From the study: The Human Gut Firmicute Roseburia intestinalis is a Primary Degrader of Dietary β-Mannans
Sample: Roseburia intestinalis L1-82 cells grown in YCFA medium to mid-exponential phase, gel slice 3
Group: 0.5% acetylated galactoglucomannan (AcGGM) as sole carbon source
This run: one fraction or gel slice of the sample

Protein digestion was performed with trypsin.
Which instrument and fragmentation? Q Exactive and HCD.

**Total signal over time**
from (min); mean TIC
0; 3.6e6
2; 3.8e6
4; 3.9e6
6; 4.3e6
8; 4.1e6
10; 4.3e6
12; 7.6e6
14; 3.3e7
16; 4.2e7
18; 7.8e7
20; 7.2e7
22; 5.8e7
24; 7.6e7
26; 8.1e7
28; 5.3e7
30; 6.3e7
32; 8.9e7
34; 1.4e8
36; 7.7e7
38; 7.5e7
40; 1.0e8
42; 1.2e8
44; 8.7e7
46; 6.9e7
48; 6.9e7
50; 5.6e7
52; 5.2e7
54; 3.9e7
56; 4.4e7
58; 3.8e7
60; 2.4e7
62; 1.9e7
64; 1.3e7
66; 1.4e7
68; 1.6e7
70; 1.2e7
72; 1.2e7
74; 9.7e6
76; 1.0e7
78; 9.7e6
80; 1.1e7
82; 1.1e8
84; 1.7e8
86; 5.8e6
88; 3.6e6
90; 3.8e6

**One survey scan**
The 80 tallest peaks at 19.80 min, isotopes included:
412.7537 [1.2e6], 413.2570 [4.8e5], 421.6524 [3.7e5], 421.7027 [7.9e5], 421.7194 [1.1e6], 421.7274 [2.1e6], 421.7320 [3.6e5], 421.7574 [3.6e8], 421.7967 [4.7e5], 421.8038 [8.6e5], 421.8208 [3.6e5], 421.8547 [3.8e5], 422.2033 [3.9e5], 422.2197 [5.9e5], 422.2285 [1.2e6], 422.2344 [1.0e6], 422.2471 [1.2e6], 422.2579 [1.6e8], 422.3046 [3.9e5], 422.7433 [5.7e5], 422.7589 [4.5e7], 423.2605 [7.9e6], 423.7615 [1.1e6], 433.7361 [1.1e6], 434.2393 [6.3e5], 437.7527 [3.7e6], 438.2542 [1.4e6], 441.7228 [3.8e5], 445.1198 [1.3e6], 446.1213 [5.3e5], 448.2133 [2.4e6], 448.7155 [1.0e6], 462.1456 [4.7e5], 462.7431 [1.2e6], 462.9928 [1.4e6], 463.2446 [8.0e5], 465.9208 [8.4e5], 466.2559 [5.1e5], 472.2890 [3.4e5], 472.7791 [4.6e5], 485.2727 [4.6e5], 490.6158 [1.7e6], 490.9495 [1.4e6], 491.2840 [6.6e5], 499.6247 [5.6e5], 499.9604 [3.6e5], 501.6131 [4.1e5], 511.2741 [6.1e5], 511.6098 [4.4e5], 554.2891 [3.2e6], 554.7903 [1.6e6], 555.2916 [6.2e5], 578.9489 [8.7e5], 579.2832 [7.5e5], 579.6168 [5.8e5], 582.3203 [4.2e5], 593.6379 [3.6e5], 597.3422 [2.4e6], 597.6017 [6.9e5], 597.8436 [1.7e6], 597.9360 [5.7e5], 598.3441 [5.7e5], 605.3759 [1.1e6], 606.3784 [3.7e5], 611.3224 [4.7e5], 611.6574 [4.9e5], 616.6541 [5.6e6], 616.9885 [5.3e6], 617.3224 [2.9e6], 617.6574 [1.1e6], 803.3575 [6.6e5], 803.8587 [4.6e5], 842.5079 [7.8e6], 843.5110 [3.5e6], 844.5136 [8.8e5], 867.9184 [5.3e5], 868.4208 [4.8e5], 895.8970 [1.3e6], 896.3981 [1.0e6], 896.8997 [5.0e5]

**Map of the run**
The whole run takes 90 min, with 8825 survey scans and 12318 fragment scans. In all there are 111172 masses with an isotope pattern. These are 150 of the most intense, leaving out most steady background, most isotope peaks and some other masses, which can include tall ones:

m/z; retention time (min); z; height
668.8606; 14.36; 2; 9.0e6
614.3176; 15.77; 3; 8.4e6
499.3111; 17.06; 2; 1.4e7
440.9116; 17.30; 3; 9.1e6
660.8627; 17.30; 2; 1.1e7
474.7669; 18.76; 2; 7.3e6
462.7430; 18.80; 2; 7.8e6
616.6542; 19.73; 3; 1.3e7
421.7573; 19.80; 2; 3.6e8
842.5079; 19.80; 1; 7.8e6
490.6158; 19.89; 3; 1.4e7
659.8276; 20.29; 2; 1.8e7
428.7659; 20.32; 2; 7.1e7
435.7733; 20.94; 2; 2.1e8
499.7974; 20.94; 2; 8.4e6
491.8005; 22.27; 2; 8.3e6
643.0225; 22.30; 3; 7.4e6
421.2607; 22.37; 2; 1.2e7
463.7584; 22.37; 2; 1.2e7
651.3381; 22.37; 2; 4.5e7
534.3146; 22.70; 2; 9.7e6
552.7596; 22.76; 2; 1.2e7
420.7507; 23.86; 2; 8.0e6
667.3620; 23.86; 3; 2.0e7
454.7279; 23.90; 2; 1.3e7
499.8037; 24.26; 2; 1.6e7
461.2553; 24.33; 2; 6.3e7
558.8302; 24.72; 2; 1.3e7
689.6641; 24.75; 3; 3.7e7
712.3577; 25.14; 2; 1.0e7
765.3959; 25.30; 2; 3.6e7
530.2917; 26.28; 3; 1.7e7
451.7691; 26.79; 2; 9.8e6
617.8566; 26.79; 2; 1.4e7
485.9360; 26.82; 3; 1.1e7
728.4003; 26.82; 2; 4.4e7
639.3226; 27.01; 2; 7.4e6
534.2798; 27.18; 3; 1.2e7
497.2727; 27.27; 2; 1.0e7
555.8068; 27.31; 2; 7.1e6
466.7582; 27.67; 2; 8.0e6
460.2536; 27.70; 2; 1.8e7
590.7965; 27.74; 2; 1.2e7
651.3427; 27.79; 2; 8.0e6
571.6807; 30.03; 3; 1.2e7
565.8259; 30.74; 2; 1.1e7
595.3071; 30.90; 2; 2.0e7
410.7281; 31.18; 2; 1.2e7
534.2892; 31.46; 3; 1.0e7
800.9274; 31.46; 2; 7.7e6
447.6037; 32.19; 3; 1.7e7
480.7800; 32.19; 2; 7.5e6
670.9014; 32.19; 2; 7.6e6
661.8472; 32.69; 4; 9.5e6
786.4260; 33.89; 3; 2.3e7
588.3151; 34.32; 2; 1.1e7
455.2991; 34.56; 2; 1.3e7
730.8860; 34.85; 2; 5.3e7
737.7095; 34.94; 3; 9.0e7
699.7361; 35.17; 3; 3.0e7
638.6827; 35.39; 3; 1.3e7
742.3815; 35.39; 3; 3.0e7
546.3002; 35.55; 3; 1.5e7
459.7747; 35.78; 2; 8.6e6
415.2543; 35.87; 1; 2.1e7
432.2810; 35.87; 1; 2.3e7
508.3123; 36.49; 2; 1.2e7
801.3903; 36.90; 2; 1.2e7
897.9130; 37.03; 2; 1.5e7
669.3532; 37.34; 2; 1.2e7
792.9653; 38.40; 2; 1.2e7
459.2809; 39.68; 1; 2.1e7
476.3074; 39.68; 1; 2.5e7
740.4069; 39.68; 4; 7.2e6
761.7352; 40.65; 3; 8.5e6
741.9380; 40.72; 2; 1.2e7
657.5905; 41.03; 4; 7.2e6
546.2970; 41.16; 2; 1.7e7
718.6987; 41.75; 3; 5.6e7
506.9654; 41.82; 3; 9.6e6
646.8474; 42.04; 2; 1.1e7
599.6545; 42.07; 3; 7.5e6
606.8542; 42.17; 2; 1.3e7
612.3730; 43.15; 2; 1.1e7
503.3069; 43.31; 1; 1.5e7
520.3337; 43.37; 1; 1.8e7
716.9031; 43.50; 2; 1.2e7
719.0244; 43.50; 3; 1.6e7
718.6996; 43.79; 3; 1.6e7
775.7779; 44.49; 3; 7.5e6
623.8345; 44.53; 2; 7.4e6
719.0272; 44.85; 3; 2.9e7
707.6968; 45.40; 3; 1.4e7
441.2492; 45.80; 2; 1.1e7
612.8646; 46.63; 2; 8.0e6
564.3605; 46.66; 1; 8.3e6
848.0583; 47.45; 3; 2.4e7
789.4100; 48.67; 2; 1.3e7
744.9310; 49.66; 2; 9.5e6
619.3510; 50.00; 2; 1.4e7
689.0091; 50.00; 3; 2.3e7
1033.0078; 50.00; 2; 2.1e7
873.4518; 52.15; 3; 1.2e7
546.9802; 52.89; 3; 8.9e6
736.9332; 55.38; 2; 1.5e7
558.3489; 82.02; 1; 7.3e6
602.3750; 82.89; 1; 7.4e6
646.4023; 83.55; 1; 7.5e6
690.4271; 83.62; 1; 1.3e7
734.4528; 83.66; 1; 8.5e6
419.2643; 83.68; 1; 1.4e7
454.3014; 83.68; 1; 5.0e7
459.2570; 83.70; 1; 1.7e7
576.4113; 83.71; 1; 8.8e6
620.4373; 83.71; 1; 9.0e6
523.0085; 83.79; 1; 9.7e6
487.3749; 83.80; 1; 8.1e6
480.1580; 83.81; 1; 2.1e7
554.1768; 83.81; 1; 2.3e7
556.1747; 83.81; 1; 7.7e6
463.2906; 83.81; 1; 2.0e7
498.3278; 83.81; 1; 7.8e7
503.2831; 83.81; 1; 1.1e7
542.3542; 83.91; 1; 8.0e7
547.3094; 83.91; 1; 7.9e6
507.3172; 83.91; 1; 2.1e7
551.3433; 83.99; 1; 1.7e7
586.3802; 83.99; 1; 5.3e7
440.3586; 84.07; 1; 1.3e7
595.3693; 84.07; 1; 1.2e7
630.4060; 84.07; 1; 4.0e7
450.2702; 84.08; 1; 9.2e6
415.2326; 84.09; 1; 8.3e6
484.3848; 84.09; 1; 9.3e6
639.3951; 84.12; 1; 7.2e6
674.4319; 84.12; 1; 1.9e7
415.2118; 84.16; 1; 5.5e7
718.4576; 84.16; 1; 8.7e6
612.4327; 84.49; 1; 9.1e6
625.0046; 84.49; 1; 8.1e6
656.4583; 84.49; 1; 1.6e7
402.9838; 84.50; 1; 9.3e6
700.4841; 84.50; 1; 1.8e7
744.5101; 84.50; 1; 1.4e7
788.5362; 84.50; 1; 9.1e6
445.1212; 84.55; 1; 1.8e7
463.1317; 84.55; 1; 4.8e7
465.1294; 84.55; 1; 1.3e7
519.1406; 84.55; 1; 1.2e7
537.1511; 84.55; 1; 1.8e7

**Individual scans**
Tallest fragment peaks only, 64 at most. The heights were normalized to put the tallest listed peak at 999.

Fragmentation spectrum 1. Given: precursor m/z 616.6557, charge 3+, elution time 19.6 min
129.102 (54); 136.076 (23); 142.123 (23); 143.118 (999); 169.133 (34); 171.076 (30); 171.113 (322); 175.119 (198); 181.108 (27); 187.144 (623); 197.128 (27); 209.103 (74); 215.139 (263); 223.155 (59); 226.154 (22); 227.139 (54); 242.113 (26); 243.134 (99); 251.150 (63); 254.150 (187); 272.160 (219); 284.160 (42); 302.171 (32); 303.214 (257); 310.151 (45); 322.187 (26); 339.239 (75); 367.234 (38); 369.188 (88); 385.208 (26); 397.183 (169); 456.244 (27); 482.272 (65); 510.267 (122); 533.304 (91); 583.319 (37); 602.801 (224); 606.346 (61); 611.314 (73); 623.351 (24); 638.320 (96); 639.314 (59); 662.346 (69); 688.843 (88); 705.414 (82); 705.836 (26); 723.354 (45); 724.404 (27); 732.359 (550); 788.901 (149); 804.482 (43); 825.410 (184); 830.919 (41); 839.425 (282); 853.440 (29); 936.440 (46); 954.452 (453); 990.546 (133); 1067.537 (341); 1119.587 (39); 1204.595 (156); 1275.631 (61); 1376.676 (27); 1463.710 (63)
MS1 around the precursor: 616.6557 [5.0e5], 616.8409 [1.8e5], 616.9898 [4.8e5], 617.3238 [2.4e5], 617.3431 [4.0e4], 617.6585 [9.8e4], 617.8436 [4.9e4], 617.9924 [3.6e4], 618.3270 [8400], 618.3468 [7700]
Proposed peptide: GITISTAHIEYETEKR
Probability: 0.99
Peak labels:
  143.118 a2
  187.144 internal IT-CO
  732.359 y12++
  954.452 y7
  1067.537 y8
  171.113 b2
  839.425 y14++
  215.139 internal IT
  303.214 y2
  602.801 y9++
  272.160 b3
  175.119 y1
  254.150 b3-H2O
  825.410 y6
  397.183 internal STAH
  1204.595 y9
  788.901 y13++
  243.134 internal IE
  638.320 y10++
  533.304 y4
  688.843 y11++
  209.103 internal AH
  662.346 y5
  1463.710 y12
  251.150 internal HI
  1275.631 y10
  223.155 internal HI-CO
  936.440 y7-H2O
  310.151 internal TAH
  723.354 y12-H2O++
  284.160 internal TIS-H2O
  830.919 y14-NH3++
  367.234 b4-H2O
  302.171 internal TIS
  197.128 internal IT-H2O
  1376.676 y11
  181.108 internal AH-CO
  322.187 internal AHI
  136.076 immonium Y

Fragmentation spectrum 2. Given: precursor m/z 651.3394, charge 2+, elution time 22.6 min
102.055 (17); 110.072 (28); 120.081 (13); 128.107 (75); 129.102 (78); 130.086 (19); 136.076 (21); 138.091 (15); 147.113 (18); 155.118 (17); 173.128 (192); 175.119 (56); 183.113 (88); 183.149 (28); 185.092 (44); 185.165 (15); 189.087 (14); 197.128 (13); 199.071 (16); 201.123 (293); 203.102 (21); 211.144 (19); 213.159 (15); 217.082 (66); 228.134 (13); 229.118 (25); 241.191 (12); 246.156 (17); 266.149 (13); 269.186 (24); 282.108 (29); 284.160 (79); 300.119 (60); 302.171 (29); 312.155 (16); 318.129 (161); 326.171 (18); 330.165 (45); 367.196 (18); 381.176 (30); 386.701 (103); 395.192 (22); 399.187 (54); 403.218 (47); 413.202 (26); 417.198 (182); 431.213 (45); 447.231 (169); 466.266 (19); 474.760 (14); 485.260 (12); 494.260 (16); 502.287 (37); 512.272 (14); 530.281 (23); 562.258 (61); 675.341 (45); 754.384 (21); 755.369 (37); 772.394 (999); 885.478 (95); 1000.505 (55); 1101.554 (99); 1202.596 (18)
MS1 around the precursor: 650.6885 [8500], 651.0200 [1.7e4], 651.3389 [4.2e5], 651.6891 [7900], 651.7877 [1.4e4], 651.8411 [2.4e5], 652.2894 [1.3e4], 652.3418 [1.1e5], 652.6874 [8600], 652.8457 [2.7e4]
Proposed peptide: VTTDIPLDSNAR
Probability: 0.99
Peak labels:
  772.394 y7
  201.123 b2
  173.128 a2
  417.198 b4
  447.231 y4
  318.129 internal TTD
  386.701 y7++
  1101.554 y10
  885.478 y8
  183.113 b2-H2O
  284.160 b3-H2O
  217.082 internal TD
  562.258 y5
  300.119 internal TTD-H2O
  175.119 y1
  1000.505 y9
  399.187 b4-H2O
  675.341 y6
  330.165 internal TDI
  431.213 internal TTDI
  185.092 internal TT-H2O
  755.369 y7-NH3
  502.287 a5
  302.171 b3
  183.149 internal IP-CO
  413.202 internal PLDS
  229.118 internal DI
  530.281 b5
  203.102 internal TT
  754.384 y7-H2O
  211.144 internal IP
  326.171 internal DIP
  1202.596 y11
  246.156 y2
  312.155 internal TDI-H2O
  199.071 internal TD-H2O
  189.087 internal TD-CO
  512.272 b5-H2O

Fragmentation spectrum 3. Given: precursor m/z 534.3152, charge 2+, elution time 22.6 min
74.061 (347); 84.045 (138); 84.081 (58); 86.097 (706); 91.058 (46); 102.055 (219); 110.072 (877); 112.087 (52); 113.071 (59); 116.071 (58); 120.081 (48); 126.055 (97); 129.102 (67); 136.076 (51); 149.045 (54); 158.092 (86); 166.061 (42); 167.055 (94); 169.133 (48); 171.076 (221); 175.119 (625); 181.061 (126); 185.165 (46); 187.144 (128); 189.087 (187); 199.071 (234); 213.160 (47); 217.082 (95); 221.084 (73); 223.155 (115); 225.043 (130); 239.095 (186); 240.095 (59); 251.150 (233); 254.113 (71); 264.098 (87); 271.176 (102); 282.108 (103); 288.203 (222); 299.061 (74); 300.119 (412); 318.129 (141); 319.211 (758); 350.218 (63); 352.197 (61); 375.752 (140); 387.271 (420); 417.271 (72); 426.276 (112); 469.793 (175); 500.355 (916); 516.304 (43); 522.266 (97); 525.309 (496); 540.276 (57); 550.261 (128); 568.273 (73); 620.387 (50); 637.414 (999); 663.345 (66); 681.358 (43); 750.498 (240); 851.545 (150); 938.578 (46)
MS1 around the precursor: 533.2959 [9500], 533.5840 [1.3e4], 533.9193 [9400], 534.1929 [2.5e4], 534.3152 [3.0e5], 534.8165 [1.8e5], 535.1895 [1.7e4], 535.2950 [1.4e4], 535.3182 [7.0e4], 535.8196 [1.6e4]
Proposed peptide: GAVDQPLVLR
Probability: 0.85
Alternative assignments: none of these [0.15]
Peak labels:
  500.355 y4
  86.097 immonium L/I
  175.119 y1
  525.309 prec-H2O++
  387.271 y3
  288.203 y2
  84.045 immonium Q-NH3
  550.261 b6-H2O
  271.176 y2-NH3
  158.092 y1-NH3
  568.273 b6
  663.345 b7-H2O
  540.276 a6
  112.087 immonium R-NH3
  681.358 b7

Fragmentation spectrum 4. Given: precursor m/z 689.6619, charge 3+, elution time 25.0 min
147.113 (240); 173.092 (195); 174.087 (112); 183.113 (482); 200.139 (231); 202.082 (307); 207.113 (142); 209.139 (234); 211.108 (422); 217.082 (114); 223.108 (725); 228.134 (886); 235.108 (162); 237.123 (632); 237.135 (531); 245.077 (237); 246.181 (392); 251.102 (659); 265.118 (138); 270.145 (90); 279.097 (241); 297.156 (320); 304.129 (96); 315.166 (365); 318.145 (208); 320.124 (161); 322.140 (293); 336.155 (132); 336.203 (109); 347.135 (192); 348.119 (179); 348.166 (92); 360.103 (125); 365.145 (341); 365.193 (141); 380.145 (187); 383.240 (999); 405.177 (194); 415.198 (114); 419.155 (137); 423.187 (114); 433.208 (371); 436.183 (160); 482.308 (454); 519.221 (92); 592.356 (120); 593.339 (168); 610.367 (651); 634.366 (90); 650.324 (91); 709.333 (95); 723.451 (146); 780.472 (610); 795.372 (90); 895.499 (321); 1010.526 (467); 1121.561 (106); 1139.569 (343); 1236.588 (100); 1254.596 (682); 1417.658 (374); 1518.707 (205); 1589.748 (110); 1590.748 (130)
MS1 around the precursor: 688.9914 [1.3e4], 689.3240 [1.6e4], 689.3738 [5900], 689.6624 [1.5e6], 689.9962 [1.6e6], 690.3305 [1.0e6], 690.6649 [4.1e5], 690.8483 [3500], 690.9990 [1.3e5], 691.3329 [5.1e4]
Proposed peptide: INSYATYDEDDGIQVHVK
Probability: 0.99
Peak labels:
  383.240 y3
  228.134 b2
  223.108 internal SY-CO
  1254.596 y11
  251.102 internal SY
  610.367 y5
  237.123 internal TY-CO
  780.472 y7
  237.135 internal VH
  1010.526 y9
  482.308 y4
  211.108 b2-NH3
  246.181 y2
  1417.658 y12
  315.166 b3
  1139.569 y10
  365.145 internal NSY
  895.499 y8
  297.156 b3-H2O
  202.082 internal NS
  322.140 internal SYA
  279.097 internal YD
  147.113 y1
  245.077 internal DE
  209.139 internal VH-CO
  200.139 a2
  318.145 internal YAT-H2O
  1518.707 y13
  173.092 internal AT
  347.135 internal NSY-H2O
  380.145 internal TYD
  593.339 y5-NH3
  235.108 internal YA
  436.183 internal NSYA
  723.451 y6
  207.113 internal YA-CO
  365.193 internal QVH
  265.118 internal TY
  336.155 internal YAT
  1590.748 y14 isotope
  360.103 internal DED
  217.082 internal DE-CO
  423.187 internal SYAT
  174.087 internal NS-CO
  1589.748 y14
  336.203 internal VHV
  1121.561 y10-H2O
  1236.588 y11-H2O
  304.129 internal SYA-H2O
  709.333 y12++
  795.372 y14++

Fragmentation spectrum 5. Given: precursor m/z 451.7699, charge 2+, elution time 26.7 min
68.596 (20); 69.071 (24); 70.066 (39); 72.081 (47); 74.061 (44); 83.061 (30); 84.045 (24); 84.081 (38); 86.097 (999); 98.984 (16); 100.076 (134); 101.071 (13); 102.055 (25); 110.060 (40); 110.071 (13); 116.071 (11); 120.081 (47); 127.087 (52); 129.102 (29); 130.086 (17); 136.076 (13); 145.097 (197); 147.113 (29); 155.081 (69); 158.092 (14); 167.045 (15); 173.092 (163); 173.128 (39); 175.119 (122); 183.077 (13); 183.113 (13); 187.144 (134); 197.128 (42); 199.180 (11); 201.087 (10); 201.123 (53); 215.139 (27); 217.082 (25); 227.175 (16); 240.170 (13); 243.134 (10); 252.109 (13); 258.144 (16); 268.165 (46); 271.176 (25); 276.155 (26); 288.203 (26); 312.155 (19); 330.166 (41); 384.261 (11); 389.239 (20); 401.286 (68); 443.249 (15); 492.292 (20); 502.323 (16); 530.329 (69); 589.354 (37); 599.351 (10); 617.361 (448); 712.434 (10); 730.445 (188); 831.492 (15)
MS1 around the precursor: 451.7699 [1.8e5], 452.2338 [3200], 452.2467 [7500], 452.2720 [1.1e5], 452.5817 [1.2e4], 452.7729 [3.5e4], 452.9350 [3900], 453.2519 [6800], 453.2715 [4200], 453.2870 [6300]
Proposed peptide: ATISELIR
Probability: 0.99
Peak labels:
  86.097 immonium L/I
  617.361 y5
  145.097 a2
  730.445 y6
  173.092 b2
  187.144 internal TI-CO
  175.119 y1
  155.081 b2-H2O
  530.329 y4
  401.286 y3
  201.123 internal IS
  268.165 b3-H2O
  74.061 immonium T
  197.128 internal TI-H2O
  330.166 internal ISE
  173.128 internal IS-CO
  215.139 internal TI
  288.203 y2
  102.055 immonium E
  271.176 y2-NH3
  217.082 internal SE
  84.045 immonium E-H2O
  312.155 internal ISE-H2O
  227.175 internal LI
  443.249 internal ISEL
  831.492 y7
  158.092 y1-NH3
  183.113 internal IS-H2O
  199.180 internal LI-CO
  384.261 y3-NH3
  599.351 y5-H2O
  712.434 y6-H2O
  243.134 internal EL

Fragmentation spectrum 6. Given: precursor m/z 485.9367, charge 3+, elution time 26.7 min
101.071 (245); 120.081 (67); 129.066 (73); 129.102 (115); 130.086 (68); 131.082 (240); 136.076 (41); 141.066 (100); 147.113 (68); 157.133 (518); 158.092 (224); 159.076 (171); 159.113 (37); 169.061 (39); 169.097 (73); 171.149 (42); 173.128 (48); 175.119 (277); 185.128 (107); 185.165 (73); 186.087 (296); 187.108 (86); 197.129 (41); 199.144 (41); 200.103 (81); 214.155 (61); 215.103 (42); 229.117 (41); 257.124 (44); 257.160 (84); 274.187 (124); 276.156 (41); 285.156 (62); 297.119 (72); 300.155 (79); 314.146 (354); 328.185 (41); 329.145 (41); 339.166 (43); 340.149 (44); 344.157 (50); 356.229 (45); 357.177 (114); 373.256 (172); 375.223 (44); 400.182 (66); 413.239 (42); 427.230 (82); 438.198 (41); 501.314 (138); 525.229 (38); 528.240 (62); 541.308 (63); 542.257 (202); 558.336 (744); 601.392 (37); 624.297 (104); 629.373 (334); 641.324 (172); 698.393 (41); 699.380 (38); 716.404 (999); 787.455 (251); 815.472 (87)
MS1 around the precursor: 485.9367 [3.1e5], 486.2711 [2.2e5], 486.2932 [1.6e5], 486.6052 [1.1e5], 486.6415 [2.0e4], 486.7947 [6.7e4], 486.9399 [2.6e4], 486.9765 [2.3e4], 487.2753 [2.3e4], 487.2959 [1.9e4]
Proposed peptide: NAQIDVVSAGQVVR
Probability: 0.99
Peak labels:
  716.404 y7
  558.336 y5
  314.146 b3
  629.373 y6
  186.087 b2
  175.119 y1
  101.071 immonium Q
  131.082 internal SA-CO
  158.092 a2
  542.257 b5
  373.256 y3
  641.324 b6
  159.076 internal SA
  501.314 y4
  274.187 y2
  357.177 internal QID
  624.297 b6-NH3
  141.066 internal SA-H2O
  815.472 y8
  187.108 internal VS
  257.160 y2-NH3
  427.230 b4
  200.103 internal AQ
  169.097 internal VS-H2O
  129.066 internal AG
  297.119 b3-NH3
  541.308 y5-NH3
  285.156 internal GQV
  344.157 internal SAGQ
  356.229 y3-NH3
  257.124 internal AGQ
  215.103 internal DV
  171.149 internal VV-CO
  229.117 internal ID
  199.144 internal VV
  698.393 y7-H2O
  328.185 internal IDV
  169.061 b2-NH3
  525.229 b5-NH3
  699.380 y7-NH3
  159.113 internal VS-CO

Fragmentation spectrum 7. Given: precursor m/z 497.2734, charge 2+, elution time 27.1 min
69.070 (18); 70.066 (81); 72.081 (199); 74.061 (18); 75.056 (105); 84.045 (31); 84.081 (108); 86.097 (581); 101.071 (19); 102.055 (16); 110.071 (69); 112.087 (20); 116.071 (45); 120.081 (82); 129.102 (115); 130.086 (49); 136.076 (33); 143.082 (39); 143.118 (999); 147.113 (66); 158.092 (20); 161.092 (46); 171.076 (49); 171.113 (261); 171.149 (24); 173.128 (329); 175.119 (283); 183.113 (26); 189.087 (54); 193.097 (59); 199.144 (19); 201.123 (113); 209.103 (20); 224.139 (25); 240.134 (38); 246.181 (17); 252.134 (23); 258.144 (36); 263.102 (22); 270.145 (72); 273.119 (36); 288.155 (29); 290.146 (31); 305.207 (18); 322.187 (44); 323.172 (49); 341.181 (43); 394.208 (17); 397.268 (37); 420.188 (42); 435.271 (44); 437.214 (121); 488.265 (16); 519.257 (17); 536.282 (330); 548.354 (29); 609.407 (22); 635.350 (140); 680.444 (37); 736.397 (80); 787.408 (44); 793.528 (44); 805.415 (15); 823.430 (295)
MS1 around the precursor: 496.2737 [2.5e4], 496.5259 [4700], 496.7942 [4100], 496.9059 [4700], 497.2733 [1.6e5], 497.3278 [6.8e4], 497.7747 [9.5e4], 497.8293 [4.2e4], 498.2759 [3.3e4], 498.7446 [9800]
Proposed peptide: GISTVVFDR
Probability: 0.99
Peak labels:
  143.118 a2
  86.097 immonium L/I
  536.282 y4
  173.128 internal IS-CO
  823.430 y7
  175.119 y1
  171.113 b2
  72.081 immonium V
  635.350 y5
  437.214 y3
  201.123 internal IS
  120.081 immonium F
  736.397 y6
  270.145 internal STV-H2O
  189.087 internal ST
  171.076 internal ST-H2O
  161.092 internal ST-CO
  341.181 b4-H2O
  420.188 y3-NH3
  240.134 b3-H2O
  258.144 b3
  273.119 y2-NH3
  290.146 y2
  288.155 internal STV
  183.113 internal IS-H2O
  171.149 internal VV-CO
  263.102 internal FD
  158.092 y1-NH3
  112.087 immonium R-NH3
  199.144 internal VV
  74.061 immonium T
  519.257 y4-NH3
  488.265 prec-H2O++
  805.415 y7-H2O

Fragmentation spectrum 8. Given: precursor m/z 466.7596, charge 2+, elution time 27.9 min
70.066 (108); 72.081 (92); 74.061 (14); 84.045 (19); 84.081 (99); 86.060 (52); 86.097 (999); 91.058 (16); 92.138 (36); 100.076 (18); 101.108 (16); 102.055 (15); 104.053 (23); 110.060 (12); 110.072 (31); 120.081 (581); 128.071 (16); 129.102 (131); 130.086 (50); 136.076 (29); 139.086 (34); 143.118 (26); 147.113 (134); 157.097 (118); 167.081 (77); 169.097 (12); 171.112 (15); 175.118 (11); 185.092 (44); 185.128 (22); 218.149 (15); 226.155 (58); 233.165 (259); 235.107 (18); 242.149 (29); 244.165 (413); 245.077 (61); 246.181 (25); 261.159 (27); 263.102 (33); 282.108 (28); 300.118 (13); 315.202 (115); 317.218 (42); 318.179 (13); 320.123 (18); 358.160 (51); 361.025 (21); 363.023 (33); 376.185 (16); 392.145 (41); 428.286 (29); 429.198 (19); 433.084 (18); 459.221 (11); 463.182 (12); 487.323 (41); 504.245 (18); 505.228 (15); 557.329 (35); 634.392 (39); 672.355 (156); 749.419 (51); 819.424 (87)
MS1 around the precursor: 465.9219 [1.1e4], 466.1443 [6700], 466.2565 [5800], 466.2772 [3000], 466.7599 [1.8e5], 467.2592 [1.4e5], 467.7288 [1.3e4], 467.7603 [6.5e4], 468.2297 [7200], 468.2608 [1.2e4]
Proposed peptide: LFDEIAPK
Probability: 0.99
Peak labels:
  86.097 immonium L/I
  120.081 immonium F
  244.165 y2
  233.165 a2
  672.355 y6
  147.113 y1
  129.102 y1-H2O
  315.202 y3
  70.066 immonium P
  84.081 immonium K-NH3
  819.424 y7
  245.077 internal DE
  226.155 y2-H2O
  358.160 internal DEI
  130.086 y1-NH3
  392.145 internal FDE
  557.329 y5
  263.102 internal FD
  428.286 y4
  261.159 b2
  185.128 internal IA
  429.198 internal DEIA
  84.045 immonium E-H2O
  235.107 internal FD-CO
  101.108 immonium K
  376.185 b3
  102.055 immonium E
  505.228 b4
  169.097 internal AP

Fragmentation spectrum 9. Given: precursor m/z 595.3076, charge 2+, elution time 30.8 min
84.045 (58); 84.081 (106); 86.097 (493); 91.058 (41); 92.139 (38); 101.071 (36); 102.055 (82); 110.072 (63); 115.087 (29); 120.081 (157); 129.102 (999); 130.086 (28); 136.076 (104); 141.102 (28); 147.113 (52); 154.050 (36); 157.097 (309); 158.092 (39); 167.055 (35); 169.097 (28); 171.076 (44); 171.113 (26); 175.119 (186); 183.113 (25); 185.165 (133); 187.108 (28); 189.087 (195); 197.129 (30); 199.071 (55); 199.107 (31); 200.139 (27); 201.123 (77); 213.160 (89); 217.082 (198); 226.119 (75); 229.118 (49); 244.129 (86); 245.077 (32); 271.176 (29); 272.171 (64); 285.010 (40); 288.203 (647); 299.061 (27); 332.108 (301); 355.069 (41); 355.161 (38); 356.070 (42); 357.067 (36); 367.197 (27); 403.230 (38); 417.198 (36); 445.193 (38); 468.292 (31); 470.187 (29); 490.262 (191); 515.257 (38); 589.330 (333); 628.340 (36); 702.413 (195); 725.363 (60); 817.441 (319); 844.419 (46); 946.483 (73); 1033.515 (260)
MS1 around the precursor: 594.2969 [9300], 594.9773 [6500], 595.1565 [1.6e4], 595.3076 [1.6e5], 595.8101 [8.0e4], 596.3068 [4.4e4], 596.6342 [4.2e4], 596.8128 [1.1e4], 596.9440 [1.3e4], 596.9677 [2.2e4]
Proposed peptide: GVSEDIVSDLR
Probability: 0.99
Peak labels:
  129.102 a2
  288.203 y2
  86.097 immonium L/I
  589.330 y5
  817.441 y7
  157.097 b2
  332.108 internal SED
  1033.515 y9
  217.082 internal SE
  189.087 internal SE-CO
  702.413 y6
  490.262 y4
  175.119 y1
  185.165 internal IV-CO
  213.160 internal IV
  244.129 b3
  102.055 immonium E
  201.123 internal DI-CO
  226.119 b3-H2O
  946.483 y8
  84.045 immonium E-H2O
  199.071 internal SE-H2O
  229.118 internal DI
  158.092 y1-NH3
  445.193 internal SEDI
  355.161 b4-H2O
  403.230 y3
  245.077 internal ED
  271.176 y2-NH3
  470.187 b5-H2O
  169.097 internal VS-H2O
  187.108 internal VS

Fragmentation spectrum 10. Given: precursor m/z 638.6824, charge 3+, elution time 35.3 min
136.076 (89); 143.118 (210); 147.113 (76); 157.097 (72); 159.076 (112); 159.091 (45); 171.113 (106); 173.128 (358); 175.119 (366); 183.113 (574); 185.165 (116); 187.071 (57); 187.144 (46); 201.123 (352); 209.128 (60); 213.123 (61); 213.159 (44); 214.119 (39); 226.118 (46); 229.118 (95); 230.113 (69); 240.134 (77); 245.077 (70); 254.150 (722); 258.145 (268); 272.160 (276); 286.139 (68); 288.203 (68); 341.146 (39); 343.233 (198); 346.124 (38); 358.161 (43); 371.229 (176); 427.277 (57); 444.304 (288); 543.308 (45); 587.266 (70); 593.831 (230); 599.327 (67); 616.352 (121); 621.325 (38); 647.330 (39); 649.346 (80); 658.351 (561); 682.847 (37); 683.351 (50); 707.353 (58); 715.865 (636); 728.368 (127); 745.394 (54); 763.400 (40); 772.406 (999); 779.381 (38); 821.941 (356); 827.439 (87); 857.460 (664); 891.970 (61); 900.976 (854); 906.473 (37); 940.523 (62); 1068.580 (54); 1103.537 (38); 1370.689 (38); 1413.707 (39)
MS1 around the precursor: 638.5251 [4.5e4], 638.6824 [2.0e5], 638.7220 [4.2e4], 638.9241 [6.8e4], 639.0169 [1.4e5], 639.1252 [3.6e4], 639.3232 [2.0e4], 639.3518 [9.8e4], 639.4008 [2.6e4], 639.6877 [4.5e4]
Proposed peptide: ISAVIDETQLVEGDLRR
Probability: 0.99
Peak labels:
  772.406 y13++
  900.976 y16++
  254.150 b3-H2O
  857.460 y15++
  715.865 y12++
  183.113 b2-H2O
  658.351 y11++
  175.119 y1
  173.128 a2
  821.941 y14++
  201.123 b2
  444.304 y3
  272.160 b3
  258.145 internal SAV
  593.831 y10++
  143.118 internal AV-CO
  343.233 a4
  371.229 b4
  728.368 y6-NH3
  616.352 y5
  185.165 internal VI-CO
  159.076 internal SA
  171.113 internal AV
  229.118 internal ID
  827.439 y7-NH3
  649.346 y11-H2O++
  240.134 internal SAV-H2O
  245.077 internal DE
  230.113 internal TQ
  286.139 internal VEG
  599.327 y5-NH3
  940.523 y8-NH3
  891.970 y16-H2O++
  707.353 y12-NH3++
  187.071 internal EG
  427.277 y3-NH3
  1068.580 y9-NH3
  745.394 y6
  543.308 y9++
  213.159 internal VI
  358.161 internal IDE
  763.400 y13-H2O++
  1413.707 y12-NH3
  346.124 internal DET

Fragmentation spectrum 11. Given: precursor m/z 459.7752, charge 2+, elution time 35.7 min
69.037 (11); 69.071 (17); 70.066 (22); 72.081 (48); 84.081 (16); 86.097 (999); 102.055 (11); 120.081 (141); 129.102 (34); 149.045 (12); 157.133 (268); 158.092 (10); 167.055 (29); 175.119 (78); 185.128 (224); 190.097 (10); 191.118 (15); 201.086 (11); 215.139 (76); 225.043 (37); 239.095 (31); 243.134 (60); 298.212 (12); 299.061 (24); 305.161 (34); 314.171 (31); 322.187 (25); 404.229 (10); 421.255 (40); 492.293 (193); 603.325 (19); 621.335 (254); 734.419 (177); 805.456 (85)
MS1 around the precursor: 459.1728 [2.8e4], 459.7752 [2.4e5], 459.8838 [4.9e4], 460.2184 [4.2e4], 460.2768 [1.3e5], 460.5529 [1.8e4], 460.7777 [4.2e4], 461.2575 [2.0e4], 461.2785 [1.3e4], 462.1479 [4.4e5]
Proposed peptide: LAIEAVFR
Probability: 0.99
Peak labels:
  86.097 immonium L/I
  157.133 a2
  621.335 y5
  185.128 b2
  492.293 y4
  734.419 y6
  120.081 immonium F
  805.456 y7
  175.119 y1
  215.139 internal IE-CO
  243.134 internal IE
  72.081 immonium V
  421.255 y3
  305.161 y2-NH3
  314.171 internal AIE
  322.187 y2
  603.325 y5-H2O
  298.212 b3
  201.086 internal EA
  102.055 immonium E
  158.092 y1-NH3
  404.229 y3-NH3

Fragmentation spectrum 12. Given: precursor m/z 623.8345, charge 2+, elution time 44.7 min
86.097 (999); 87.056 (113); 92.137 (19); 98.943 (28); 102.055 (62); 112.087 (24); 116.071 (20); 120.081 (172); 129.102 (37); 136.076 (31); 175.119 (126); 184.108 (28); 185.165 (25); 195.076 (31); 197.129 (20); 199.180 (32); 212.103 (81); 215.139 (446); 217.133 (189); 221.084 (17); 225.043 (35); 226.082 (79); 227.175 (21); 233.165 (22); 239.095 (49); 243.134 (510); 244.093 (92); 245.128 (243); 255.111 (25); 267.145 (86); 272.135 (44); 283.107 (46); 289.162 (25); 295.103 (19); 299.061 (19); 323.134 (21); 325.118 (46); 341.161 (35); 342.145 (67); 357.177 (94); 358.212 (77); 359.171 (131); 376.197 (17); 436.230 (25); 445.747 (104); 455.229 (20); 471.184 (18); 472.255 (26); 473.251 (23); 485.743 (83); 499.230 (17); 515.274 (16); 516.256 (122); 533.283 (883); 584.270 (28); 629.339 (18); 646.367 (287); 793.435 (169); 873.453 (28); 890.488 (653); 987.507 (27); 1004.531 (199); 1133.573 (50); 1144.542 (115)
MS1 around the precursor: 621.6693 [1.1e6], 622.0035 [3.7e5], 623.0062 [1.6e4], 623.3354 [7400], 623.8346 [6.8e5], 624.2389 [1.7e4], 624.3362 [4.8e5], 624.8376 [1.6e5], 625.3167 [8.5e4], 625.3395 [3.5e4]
Proposed peptide: IENPFLPFNR
Probability: 0.99
Peak labels:
  86.097 immonium L/I
  533.283 y4
  890.488 y7
  243.134 b2
  215.139 a2
  646.367 y5
  245.128 internal PF
  1004.531 y8
  217.133 internal PF-CO
  120.081 immonium F
  793.435 y6
  359.171 internal NPF
  175.119 y1
  516.256 y4-NH3
  87.056 immonium N
  445.747 y7++
  357.177 b3
  244.093 internal EN
  212.103 internal NP
  226.082 internal EN-H2O
  358.212 internal PFL
  102.055 immonium E
  1133.573 y9
  272.135 y2-NH3
  873.453 y7-NH3
  184.108 internal NP-CO
  584.270 b5-NH3
  987.507 y8-NH3
  472.255 internal NPFL
  436.230 y3
  289.162 y2
  112.087 immonium R-NH3
  629.339 y5-NH3
  515.274 y4-H2O

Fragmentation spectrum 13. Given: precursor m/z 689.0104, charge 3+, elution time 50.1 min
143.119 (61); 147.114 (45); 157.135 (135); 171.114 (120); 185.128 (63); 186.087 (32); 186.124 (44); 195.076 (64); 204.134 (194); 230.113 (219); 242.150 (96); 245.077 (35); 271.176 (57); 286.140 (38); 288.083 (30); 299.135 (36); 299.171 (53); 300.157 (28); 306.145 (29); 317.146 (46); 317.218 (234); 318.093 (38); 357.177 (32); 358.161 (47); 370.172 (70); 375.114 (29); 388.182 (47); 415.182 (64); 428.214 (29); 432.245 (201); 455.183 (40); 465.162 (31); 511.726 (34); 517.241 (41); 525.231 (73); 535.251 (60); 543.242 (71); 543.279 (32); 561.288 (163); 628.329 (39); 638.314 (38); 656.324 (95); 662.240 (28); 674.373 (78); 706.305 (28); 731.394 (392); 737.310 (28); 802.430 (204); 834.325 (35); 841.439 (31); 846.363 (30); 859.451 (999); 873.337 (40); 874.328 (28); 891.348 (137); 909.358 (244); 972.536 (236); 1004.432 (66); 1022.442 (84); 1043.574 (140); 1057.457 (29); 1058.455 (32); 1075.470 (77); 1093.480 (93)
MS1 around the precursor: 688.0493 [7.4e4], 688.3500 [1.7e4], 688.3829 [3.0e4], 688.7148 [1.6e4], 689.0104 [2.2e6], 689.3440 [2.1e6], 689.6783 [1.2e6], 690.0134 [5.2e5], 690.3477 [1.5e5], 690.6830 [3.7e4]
Proposed peptide: TQSAFSDDGLAIGAGLEDLGK
Probability: 0.99
Peak labels:
  859.451 y9
  731.394 y7
  909.358 b9
  972.536 y10
  317.218 y3
  230.113 b2
  802.430 y8
  432.245 y4
  204.134 y2
  561.288 y5
  1043.574 y11
  891.348 b9-H2O
  157.135 internal LA-CO
  171.114 internal GL
  242.150 internal GLA
  1093.480 b11
  1022.442 b10
  674.373 y6
  1075.470 b11-H2O
  370.172 b4-H2O
  1004.432 b10-H2O
  415.182 internal GLED
  185.128 internal LA
  143.119 internal GL-CO
  535.251 b5
  299.171 internal IGAG
  388.182 b4
  358.161 internal LED
  317.146 b3
  147.114 y1
  186.124 y2-H2O
  517.241 b5-H2O
  318.093 internal SDD
  286.140 internal DGL
  299.135 b3-H2O
  834.325 b8-H2O
  245.077 internal ED
  543.279 y5-H2O
  186.087 internal GAG
  357.177 internal DGLA
  841.439 y9-H2O
  465.162 internal FSDD
  288.083 internal DDG
  375.114 internal SDDG
  306.145 internal SAF
  300.157 internal GLE
  737.310 b7

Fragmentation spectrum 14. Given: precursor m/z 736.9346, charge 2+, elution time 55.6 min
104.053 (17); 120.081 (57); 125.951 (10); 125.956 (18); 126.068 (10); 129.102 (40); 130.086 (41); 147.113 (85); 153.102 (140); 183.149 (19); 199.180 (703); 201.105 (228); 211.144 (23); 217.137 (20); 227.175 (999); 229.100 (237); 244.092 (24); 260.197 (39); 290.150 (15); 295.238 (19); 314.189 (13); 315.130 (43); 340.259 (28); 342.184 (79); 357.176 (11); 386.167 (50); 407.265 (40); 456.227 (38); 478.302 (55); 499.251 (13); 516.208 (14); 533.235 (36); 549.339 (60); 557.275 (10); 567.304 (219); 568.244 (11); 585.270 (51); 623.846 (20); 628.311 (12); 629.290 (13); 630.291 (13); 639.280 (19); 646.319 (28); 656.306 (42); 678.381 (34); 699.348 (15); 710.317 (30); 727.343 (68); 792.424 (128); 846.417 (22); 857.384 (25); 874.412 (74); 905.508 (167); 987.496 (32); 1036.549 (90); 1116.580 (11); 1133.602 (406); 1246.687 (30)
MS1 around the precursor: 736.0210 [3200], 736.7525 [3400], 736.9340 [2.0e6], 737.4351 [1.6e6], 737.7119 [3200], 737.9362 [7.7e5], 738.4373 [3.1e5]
Proposed peptide: ILIPMINEAAFIK
Probability: 0.99
Peak labels:
  227.175 b2
  199.180 a2
  1133.602 y10
  229.100 internal PM
  201.105 internal PM-CO
  567.304 y10++
  905.508 y8
  792.424 y7
  1036.549 y9
  147.113 y1
  342.184 internal IPM
  549.339 y5
  120.081 immonium F
  478.302 y4
  585.270 internal PMINE
  386.167 internal NEAA
  315.130 internal NEA
  656.306 internal PMINEA
  130.086 y1-NH3
  407.265 y3
  129.102 y1-H2O
  260.197 y2
  456.227 internal PMIN
  678.381 y6
  1246.687 y11
  340.259 b3
  244.092 internal NE
  211.144 internal IP
  623.846 y11++
  183.149 internal IP-CO
  104.053 immonium M
  290.150 internal AAF
  357.176 internal INE
  1116.580 y10-NH3

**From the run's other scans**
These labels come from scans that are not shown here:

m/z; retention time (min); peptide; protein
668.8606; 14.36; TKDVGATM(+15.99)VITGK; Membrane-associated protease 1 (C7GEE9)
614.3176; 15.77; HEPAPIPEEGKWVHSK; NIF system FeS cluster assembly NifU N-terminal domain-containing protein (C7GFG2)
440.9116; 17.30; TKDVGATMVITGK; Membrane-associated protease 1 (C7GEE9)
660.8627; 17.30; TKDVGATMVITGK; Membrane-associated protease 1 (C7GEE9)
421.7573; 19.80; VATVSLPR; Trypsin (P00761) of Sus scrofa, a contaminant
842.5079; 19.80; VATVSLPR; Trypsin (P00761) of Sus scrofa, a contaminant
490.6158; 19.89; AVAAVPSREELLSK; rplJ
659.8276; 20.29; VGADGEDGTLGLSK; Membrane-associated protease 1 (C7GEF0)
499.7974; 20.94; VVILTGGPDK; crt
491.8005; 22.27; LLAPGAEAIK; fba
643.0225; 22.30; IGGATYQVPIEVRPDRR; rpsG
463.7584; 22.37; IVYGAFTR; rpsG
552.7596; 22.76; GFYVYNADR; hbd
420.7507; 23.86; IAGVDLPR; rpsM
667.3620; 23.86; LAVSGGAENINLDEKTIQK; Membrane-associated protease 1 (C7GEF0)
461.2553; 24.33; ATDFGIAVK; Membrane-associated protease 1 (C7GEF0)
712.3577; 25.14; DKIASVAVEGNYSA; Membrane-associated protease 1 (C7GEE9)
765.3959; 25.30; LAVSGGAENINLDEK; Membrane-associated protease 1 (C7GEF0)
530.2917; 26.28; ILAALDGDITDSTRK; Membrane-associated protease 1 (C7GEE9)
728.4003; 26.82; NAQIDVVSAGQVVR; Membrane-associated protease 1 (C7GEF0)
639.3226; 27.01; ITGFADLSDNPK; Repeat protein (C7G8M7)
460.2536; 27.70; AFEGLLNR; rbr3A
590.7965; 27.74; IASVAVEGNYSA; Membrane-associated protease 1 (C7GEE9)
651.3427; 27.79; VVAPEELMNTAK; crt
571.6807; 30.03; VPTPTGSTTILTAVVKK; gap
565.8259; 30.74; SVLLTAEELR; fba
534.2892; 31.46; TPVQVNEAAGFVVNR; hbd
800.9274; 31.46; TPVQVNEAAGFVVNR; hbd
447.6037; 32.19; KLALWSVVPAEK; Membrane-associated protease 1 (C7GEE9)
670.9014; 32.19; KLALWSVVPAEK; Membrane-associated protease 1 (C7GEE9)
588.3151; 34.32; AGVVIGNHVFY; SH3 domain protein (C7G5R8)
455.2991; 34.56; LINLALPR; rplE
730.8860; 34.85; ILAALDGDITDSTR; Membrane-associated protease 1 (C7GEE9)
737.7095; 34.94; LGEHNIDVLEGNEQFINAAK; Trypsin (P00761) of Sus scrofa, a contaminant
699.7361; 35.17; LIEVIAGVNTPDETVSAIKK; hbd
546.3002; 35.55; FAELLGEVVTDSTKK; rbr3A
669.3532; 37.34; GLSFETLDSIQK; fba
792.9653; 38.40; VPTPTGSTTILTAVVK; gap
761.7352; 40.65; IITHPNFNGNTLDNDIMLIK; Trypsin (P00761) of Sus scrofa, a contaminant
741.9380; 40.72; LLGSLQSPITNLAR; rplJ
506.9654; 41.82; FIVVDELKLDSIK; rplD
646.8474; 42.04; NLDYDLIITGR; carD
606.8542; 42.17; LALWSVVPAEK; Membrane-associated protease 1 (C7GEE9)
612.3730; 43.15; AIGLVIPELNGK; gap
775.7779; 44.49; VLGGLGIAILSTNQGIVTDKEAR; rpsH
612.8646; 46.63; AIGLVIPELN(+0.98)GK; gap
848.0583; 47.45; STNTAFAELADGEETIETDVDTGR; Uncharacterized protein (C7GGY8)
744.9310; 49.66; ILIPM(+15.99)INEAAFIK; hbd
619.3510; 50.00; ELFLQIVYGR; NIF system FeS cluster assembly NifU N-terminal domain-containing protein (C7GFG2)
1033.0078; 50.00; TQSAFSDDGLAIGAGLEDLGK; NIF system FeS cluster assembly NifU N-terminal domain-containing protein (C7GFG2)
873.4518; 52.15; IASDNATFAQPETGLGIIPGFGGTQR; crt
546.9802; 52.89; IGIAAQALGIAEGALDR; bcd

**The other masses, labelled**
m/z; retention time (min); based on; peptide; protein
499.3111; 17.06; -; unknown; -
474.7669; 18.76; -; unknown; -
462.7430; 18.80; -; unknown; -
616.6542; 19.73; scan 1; GITISTAHIEYETEKR; tuf
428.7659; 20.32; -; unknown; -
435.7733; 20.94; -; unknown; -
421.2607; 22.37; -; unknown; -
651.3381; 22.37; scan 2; VTTDIPLDSNAR; Membrane-associated protease 1 (C7GEE9)
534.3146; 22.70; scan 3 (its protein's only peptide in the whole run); GAVDQPLVLR; ATP-dependent RNA helicase CshA (C7GAM6) (rests on one peptide)
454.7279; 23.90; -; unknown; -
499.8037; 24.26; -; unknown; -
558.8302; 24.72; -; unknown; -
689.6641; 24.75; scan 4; INSYATYDEDDGIQVHVK; Uncharacterized protein (C7GGY8)
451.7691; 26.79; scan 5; ATISELIR; Endosialidase (C7G8T3)
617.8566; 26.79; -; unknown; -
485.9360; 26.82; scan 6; NAQIDVVSAGQVVR; Membrane-associated protease 1 (C7GEF0)
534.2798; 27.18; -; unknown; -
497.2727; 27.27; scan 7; GISTVVFDR; rplR
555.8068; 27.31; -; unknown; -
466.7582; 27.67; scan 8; LFDEIAPK; rplQ
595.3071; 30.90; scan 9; GVSEDIVSDLR; rbr3A
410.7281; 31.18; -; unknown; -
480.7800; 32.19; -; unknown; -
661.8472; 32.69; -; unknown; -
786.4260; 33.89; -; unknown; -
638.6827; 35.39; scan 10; ISAVIDETQLVEGDLRR; rpsM
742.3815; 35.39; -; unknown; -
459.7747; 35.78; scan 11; LAIEAVFR; ppdK
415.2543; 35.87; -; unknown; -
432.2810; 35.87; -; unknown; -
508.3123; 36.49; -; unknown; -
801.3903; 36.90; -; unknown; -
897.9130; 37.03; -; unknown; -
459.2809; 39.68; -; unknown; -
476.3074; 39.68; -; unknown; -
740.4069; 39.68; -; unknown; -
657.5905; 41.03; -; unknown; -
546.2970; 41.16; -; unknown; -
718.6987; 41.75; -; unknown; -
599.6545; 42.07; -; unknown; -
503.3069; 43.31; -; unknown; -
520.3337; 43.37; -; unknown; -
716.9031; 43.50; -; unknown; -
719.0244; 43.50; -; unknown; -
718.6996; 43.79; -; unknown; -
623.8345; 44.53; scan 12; IENPFLPFNR; Beta-1,4-mannooligosaccharide phosphorylase (C7G6G1)
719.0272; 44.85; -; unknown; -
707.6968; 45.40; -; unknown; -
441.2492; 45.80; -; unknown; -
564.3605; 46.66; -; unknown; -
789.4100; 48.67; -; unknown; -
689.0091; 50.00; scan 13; TQSAFSDDGLAIGAGLEDLGK; NIF system FeS cluster assembly NifU N-terminal domain-containing protein (C7GFG2)
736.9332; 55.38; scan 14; ILIPMINEAAFIK; hbd
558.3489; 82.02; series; probably an ethoxylated polymer, one of a series 44.026 Da apart in neutral mass; -
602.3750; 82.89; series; probably an ethoxylated polymer, one of a series 44.026 Da apart in neutral mass; -
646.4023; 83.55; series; probably an ethoxylated polymer, one of a series 44.026 Da apart in neutral mass; -
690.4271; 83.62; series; probably an ethoxylated polymer, one of a series 44.026 Da apart in neutral mass; -
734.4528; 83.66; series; probably an ethoxylated polymer, one of a series 44.026 Da apart in neutral mass; -
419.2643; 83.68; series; probably an ethoxylated polymer, one of a series 44.026 Da apart in neutral mass; -
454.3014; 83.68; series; probably an ethoxylated polymer, one of a series 44.026 Da apart in neutral mass; -
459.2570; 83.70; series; probably an ethoxylated polymer, one of a series 44.026 Da apart in neutral mass; -
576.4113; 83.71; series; probably an ethoxylated polymer, one of a series 44.026 Da apart in neutral mass; -
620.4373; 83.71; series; probably an ethoxylated polymer, one of a series 44.026 Da apart in neutral mass; -
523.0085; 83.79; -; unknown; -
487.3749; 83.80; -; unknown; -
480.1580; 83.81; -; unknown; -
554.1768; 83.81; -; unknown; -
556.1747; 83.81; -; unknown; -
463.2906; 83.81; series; probably an ethoxylated polymer, one of a series 44.026 Da apart in neutral mass; -
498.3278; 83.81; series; probably an ethoxylated polymer, one of a series 44.026 Da apart in neutral mass; -
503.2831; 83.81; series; probably an ethoxylated polymer, one of a series 44.026 Da apart in neutral mass; -
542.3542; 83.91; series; probably an ethoxylated polymer, one of a series 44.026 Da apart in neutral mass; -
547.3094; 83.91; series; probably an ethoxylated polymer, one of a series 44.026 Da apart in neutral mass; -
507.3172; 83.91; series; probably an ethoxylated polymer, one of a series 44.026 Da apart in neutral mass; -
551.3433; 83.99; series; probably an ethoxylated polymer, one of a series 44.026 Da apart in neutral mass; -
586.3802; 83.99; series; probably an ethoxylated polymer, one of a series 44.026 Da apart in neutral mass; -
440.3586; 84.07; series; probably an ethoxylated polymer, one of a series 44.026 Da apart in neutral mass; -
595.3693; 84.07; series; probably an ethoxylated polymer, one of a series 44.026 Da apart in neutral mass; -
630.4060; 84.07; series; probably an ethoxylated polymer, one of a series 44.026 Da apart in neutral mass; -
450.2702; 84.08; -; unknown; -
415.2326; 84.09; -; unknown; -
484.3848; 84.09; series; probably an ethoxylated polymer, one of a series 44.026 Da apart in neutral mass; -
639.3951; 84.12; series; probably an ethoxylated polymer, one of a series 44.026 Da apart in neutral mass; -
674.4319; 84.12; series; probably an ethoxylated polymer, one of a series 44.026 Da apart in neutral mass; -
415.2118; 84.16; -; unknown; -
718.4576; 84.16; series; probably an ethoxylated polymer, one of a series 44.026 Da apart in neutral mass; -
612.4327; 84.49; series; probably an ethoxylated polymer, one of a series 44.026 Da apart in neutral mass; -
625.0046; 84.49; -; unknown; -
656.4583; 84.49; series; probably an ethoxylated polymer, one of a series 44.026 Da apart in neutral mass; -
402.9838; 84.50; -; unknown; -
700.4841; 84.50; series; probably an ethoxylated polymer, one of a series 44.026 Da apart in neutral mass; -
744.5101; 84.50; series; probably an ethoxylated polymer, one of a series 44.026 Da apart in neutral mass; -
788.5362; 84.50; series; probably an ethoxylated polymer, one of a series 44.026 Da apart in neutral mass; -
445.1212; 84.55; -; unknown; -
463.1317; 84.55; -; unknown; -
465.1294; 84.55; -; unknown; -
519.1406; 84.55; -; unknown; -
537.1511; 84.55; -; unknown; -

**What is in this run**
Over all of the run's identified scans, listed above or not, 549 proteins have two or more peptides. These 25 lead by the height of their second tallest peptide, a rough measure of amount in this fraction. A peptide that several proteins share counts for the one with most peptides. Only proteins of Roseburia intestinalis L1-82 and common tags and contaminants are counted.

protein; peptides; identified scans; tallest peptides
Trypsin (P00761, Sus scrofa), a common contaminant; 11; 128; 3.6e8 1.1e8 8.5e6
Membrane-associated protease 1 (RIL182_02785, C7GEE9); 23; 118; 5.3e7 4.5e7 1.7e7
Membrane-associated protease 1 (RIL182_02786, C7GEF0); 17; 64; 6.3e7 4.4e7 3.6e7
Uncharacterized protein (RIL182_01434, C7GGY8); 9; 80; 3.7e7 2.4e7 6.8e6
Reverse rubrerythrin-1 (rbr3A, C7GAM0); 16; 59; 2.0e7 1.8e7 1.5e7
3-hydroxybutyryl-CoA dehydrogenase (hbd, A0AAQ2UA55); 23; 182; 3.0e7 1.5e7 1.2e7
NIF system FeS cluster assembly NifU N-terminal domain-containing protein (RIL182_01791, C7GFG2); 18; 66; 2.3e7 1.4e7 8.4e6
Glyceraldehyde-3-phosphate dehydrogenase (gap, C7GDN3); 27; 103; 1.2e7 1.2e7 1.1e7
Large ribosomal subunit protein uL10 (rplJ, C7G6S3); 16; 34; 1.4e7 1.2e7 4.4e6
Fructose-1,6-bisphosphate aldolase, class II (fba, C7G5D8); 23; 82; 1.2e7 1.1e7 8.3e6
short-chain-enoyl-CoA hydratase (crt, C7G753); 20; 78; 1.2e7 8.4e6 8.0e6
Small ribosomal subunit protein uS13 (rpsM, C7GCX8); 10; 21; 1.3e7 8.0e6 3.5e6
Small ribosomal subunit protein uS7 (rpsG, C7GG89); 17; 60; 1.2e7 7.4e6 5.4e6
Electron transfer flavoprotein small subunit (carD, C7G574); 25; 86; 1.1e7 7.0e6 6.1e6
Elongation factor Tu (tuf, C7GG86); 27; 90; 1.3e7 6.9e6 5.8e6
Small ribosomal subunit protein uS3 (rpsC, C7GCZ9); 14; 32; 6.8e6 6.5e6 6.0e6
Large ribosomal subunit protein uL4 (rplD, C7GD04); 16; 48; 9.6e6 6.1e6 4.2e6
Large ribosomal subunit protein bL17 (rplQ, C7GCX2); 10; 21; 8.0e6 5.8e6 4.3e6
Large ribosomal subunit protein uL15 (rplO, C7GCY5); 10; 34; 5.0e6 4.8e6 2.8e6
Keratin, type II cytoskeletal 1 (KRT1, P04264, Homo sapiens), a common contaminant; 30; 37; 6.6e6 4.7e6 4.2e6
Beta-1,4-mannooligosaccharide phosphorylase (RIL182_01100, C7G6G1); 17; 33; 7.4e6 4.7e6 2.2e6
Peptidase, M56 family (RIL182_03227, C7G782); 8; 16; 6.3e6 4.7e6 3.5e6
Acetyl-CoA acetyltransferase (ROSINTL182_05039, C7G582); 25; 75; 5.1e6 4.6e6 2.9e6
Small ribosomal subunit protein uS5 (rpsE, C7GCY7); 21; 53; 4.9e6 4.4e6 4.4e6
ABC transporter, solute-binding protein (msmE, C7G6G6); 14; 25; 5.5e6 4.2e6 2.6e6

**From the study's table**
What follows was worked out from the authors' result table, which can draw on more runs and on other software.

Roseburia intestinalis L1-82 intracellular proteins on acetylated galactoglucomannan versus glucose

Roseburia intestinalis L1-82, a butyrate-producing Firmicute from the human gut, was grown anaerobically in YCFA broth with either glucose or acetylated galactoglucomannan (AcGGM) as the only added carbon source. AcGGM is a β-mannan, a plant cell-wall hemicellulose found in the human diet. The bacterium breaks β-mannans down using enzymes encoded in two mannan utilization loci. Intracellular proteins from mid-exponential cells were compared by label-free mass spectrometry.

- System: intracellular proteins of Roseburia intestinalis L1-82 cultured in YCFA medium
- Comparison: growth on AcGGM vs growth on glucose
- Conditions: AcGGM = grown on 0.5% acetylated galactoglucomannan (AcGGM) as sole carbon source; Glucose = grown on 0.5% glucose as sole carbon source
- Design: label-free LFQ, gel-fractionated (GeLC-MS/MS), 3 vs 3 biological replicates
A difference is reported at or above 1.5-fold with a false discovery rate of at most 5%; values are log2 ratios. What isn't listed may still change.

Of 1319 proteins tested, 52 were higher and 15 lower in “AcGGM” than in “Glucose”.

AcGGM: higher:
ROSINTL182_05478 (ABC transporter, permease protein) [C7G6G5]: +9.1; araQ_3 (ABC transporter, permease protein) [C7G6G4]: +7.8; RIL182_01188 (Glycosyl hydrolase, family 43) [C7GE41]: +7.4; ROSINTL182_07683 (Fibronectin type III domain protein) [C7GCP5]: +6.6; ROSINTL182_05475 (4-O-beta-D-mannosyl-D-glucose phosphorylase) [C7G6G2]: +6.1; msmE (ABC transporter, solute-binding protein) [C7G6G6]: +5.7; bglB_2 (Glycosyl hydrolase family 3 N-terminal domain protein) [C7GCP6]: +5.6; RIL182_01193 (Uncharacterized protein) [C7GE35]: +5.6; RIL182_01100 (Beta-1,4-mannooligosaccharide phosphorylase) [C7G6G1]: +5.0.
ROSINTL182_08199 (ABC transporter, solute-binding protein) [C7GE47]: +4.8; bglB_1 (Bacteriocin-type signal sequence) [C7GCP7]: +4.7; ROSINTL182_08203 (beta-galactosidase) [C7GE51]: +4.3; axe2 (Acetylxylan esterase) [C7G6F8]: +4.2; RIL182_02409 (Solute-binding protein) [C7G9Z7]: +4.0; cycB_1 (ABC transporter, solute-binding protein) [C7GE38]: +3.8; ribH (6,7-dimethyl-8-ribityllumazine synthase) [C7GB09]: +3.7; ROSINTL182_08557 (Glycosylase) [C7GF52]: +3.6; RIL182_01477 (ABC transporter, solute-binding protein) [C7GF55]: +3.5.
fabD (Malonyl CoA-acyl carrier protein transacylase) [C7G5L1]: +3.0; flgE (Flagellar hook protein FlgE) [C7GBV3]: +3.0; RIL182_01766 (ABC transporter, solute-binding protein) [C7GCG3]: +2.9; ROSINTL182_08140 (ABC transporter substrate-binding protein) [C7GDY8]: +2.8; guaD (Guanine deaminase) [C7G674]: +2.8; pgcA_1 (Phosphoglucomutase) [C7G6G9]: +2.8; ROSINTL182_08707 (ABC transporter, solute-binding protein) [C7GFK0]: +2.7; ROSINTL182_08139 (ABC transporter, solute-binding protein) [C7GDY7]: +2.7; ybiT_2 (ABC transporter ATP-binding protein YbiT) [C7GD85]: +2.6.
RIL182_02787 (Uncharacterized protein) [C7GEF1]: +2.6; RIL182_01249 (EDD domain protein, DegV family) [C7GDS7]: +2.5; panB (3-methyl-2-oxobutanoate hydroxymethyltransferase) [C7GCJ1]: +2.5; xfp (Probable phosphoketolase) [C7G8L8]: +2.5; glpP (Glycerol uptake operon antiterminator regulatory protein) [C7GAT0]: +2.2; ROSINTL182_08143 (Glycosyltransferase family 36) [C7GDZ1]: +2.2; ROSINTL182_08991 (TOBE domain protein) [C7GGC3]: +2.1; RIL182_02774 (Gp5/Type VI secretion system Vgr protein OB-fold domain-containing protein) [C7GED6]: +2.1; RIL182_02279 (Mu-Gam protein, DNA end protection) [C7GC36]: +2.1.
RIL182_02788 (von Willebrand factor type A domain protein) [C7GEF2]: +2.0; ROSINTL182_07549 (ABC transmembrane type-1 domain-containing protein) [C7GCB4]: +2.0; ROSINTL182_08992 (ABC transporter, ATP-binding protein) [C7GGC4]: +2.0; ROSINTL182_08144 (Glycosyl hydrolase 94 catalytic domain-containing protein) [C7GDZ2]: +1.9; RIL182_02928 (Uncharacterized protein) [C7GAD6]: +1.9; scrR (Sucrose operon repressor) [C7G907]: +1.9; ROSINTL182_05470 (Glycosyl hydrolase, family 1) [C7G6F7]: +1.9; manA (Phosphohexomutase) [C7G6F6]: +1.9; fsa (Probable transaldolase) [C7GDM0]: +1.8.
RIL182_01630 (DegV domain-containing protein) [C7G7Z9]: +1.8; cbgA (Beta-galactosidase) [C7GE32]: +1.6; araA (L-arabinose isomerase) [C7GDM1]: +1.6; ROSINTL182_05888 (ABC transporter, solute-binding protein) [C7G7L4]: +1.5; LYS1 (Carboxynorspermidine synthase) [C7GAJ7]: +1.4; thrC (Threonine synthase) [C7GDG6]: +1.3; agaSK_1 (Alpha-galactosidase) [C7G6G8]: +1.0.

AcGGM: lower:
ROSINTL182_05287 (Transcriptional regulator, DeoR family) [C7G5X8]: -4.4; ROSINTL182_05285 (Phosphoenolpyruvate-dependent sugar phosphotransferase system, EIIA 2) [C7G5X6]: -4.1; eno (Enolase) [C7G8A2]: -3.5; ptsP (Phosphoenolpyruvate-protein phosphotransferase) [C7G5X4]: -3.1; ROSINTL182_09548 (CTP synthase (glutamine hydrolyzing)) [C7GHX7]: -2.4; mglC (Branched-chain amino acid ABC transporter, permease protein) [C7G6J2]: -2.3; pyrG (CTP synthase (glutamine hydrolyzing)) [C7GHX6]: -2.1; pfkB (Tagatose-6-phosphate kinase) [C7G5X7]: -2.1; pyrI (Aspartate carbamoyltransferase regulatory chain) [C7GGL8]: -2.0; mglA_1 (Ribose/galactose/methyl galactoside import ATP-binding protein) [C7G6J3]: -1.7.
macB_3 (Efflux ABC transporter, permease protein) [C7GAD1]: -1.6; mcpA (Methyl-accepting chemotaxis protein McpA) [C7G6I0]: -1.6; RIL182_01085 (DUF1700 domain-containing protein) [C7G6H5]: -1.5; RIL182_01086 (DUF4097 domain-containing protein) [C7G6H4]: -1.3; fba (Fructose-1,6-bisphosphate aldolase, class II) [C7G5D8]: -0.9.

Proteins that rise on AcGGM include ABC transporter permeases and solute-binding proteins, a 4-O-β-D-mannosyl-D-glucose phosphorylase, a β-1,4-mannooligosaccharide phosphorylase and an acetylxylan esterase. Together these fit import of mannan-derived oligosaccharides, removal of acetyl groups and phosphorolysis inside the cell. Phosphotransferase system components and a DeoR-family regulator fall, as expected when glucose uptake is no longer needed; the largest folds reflect proteins barely detected in one condition.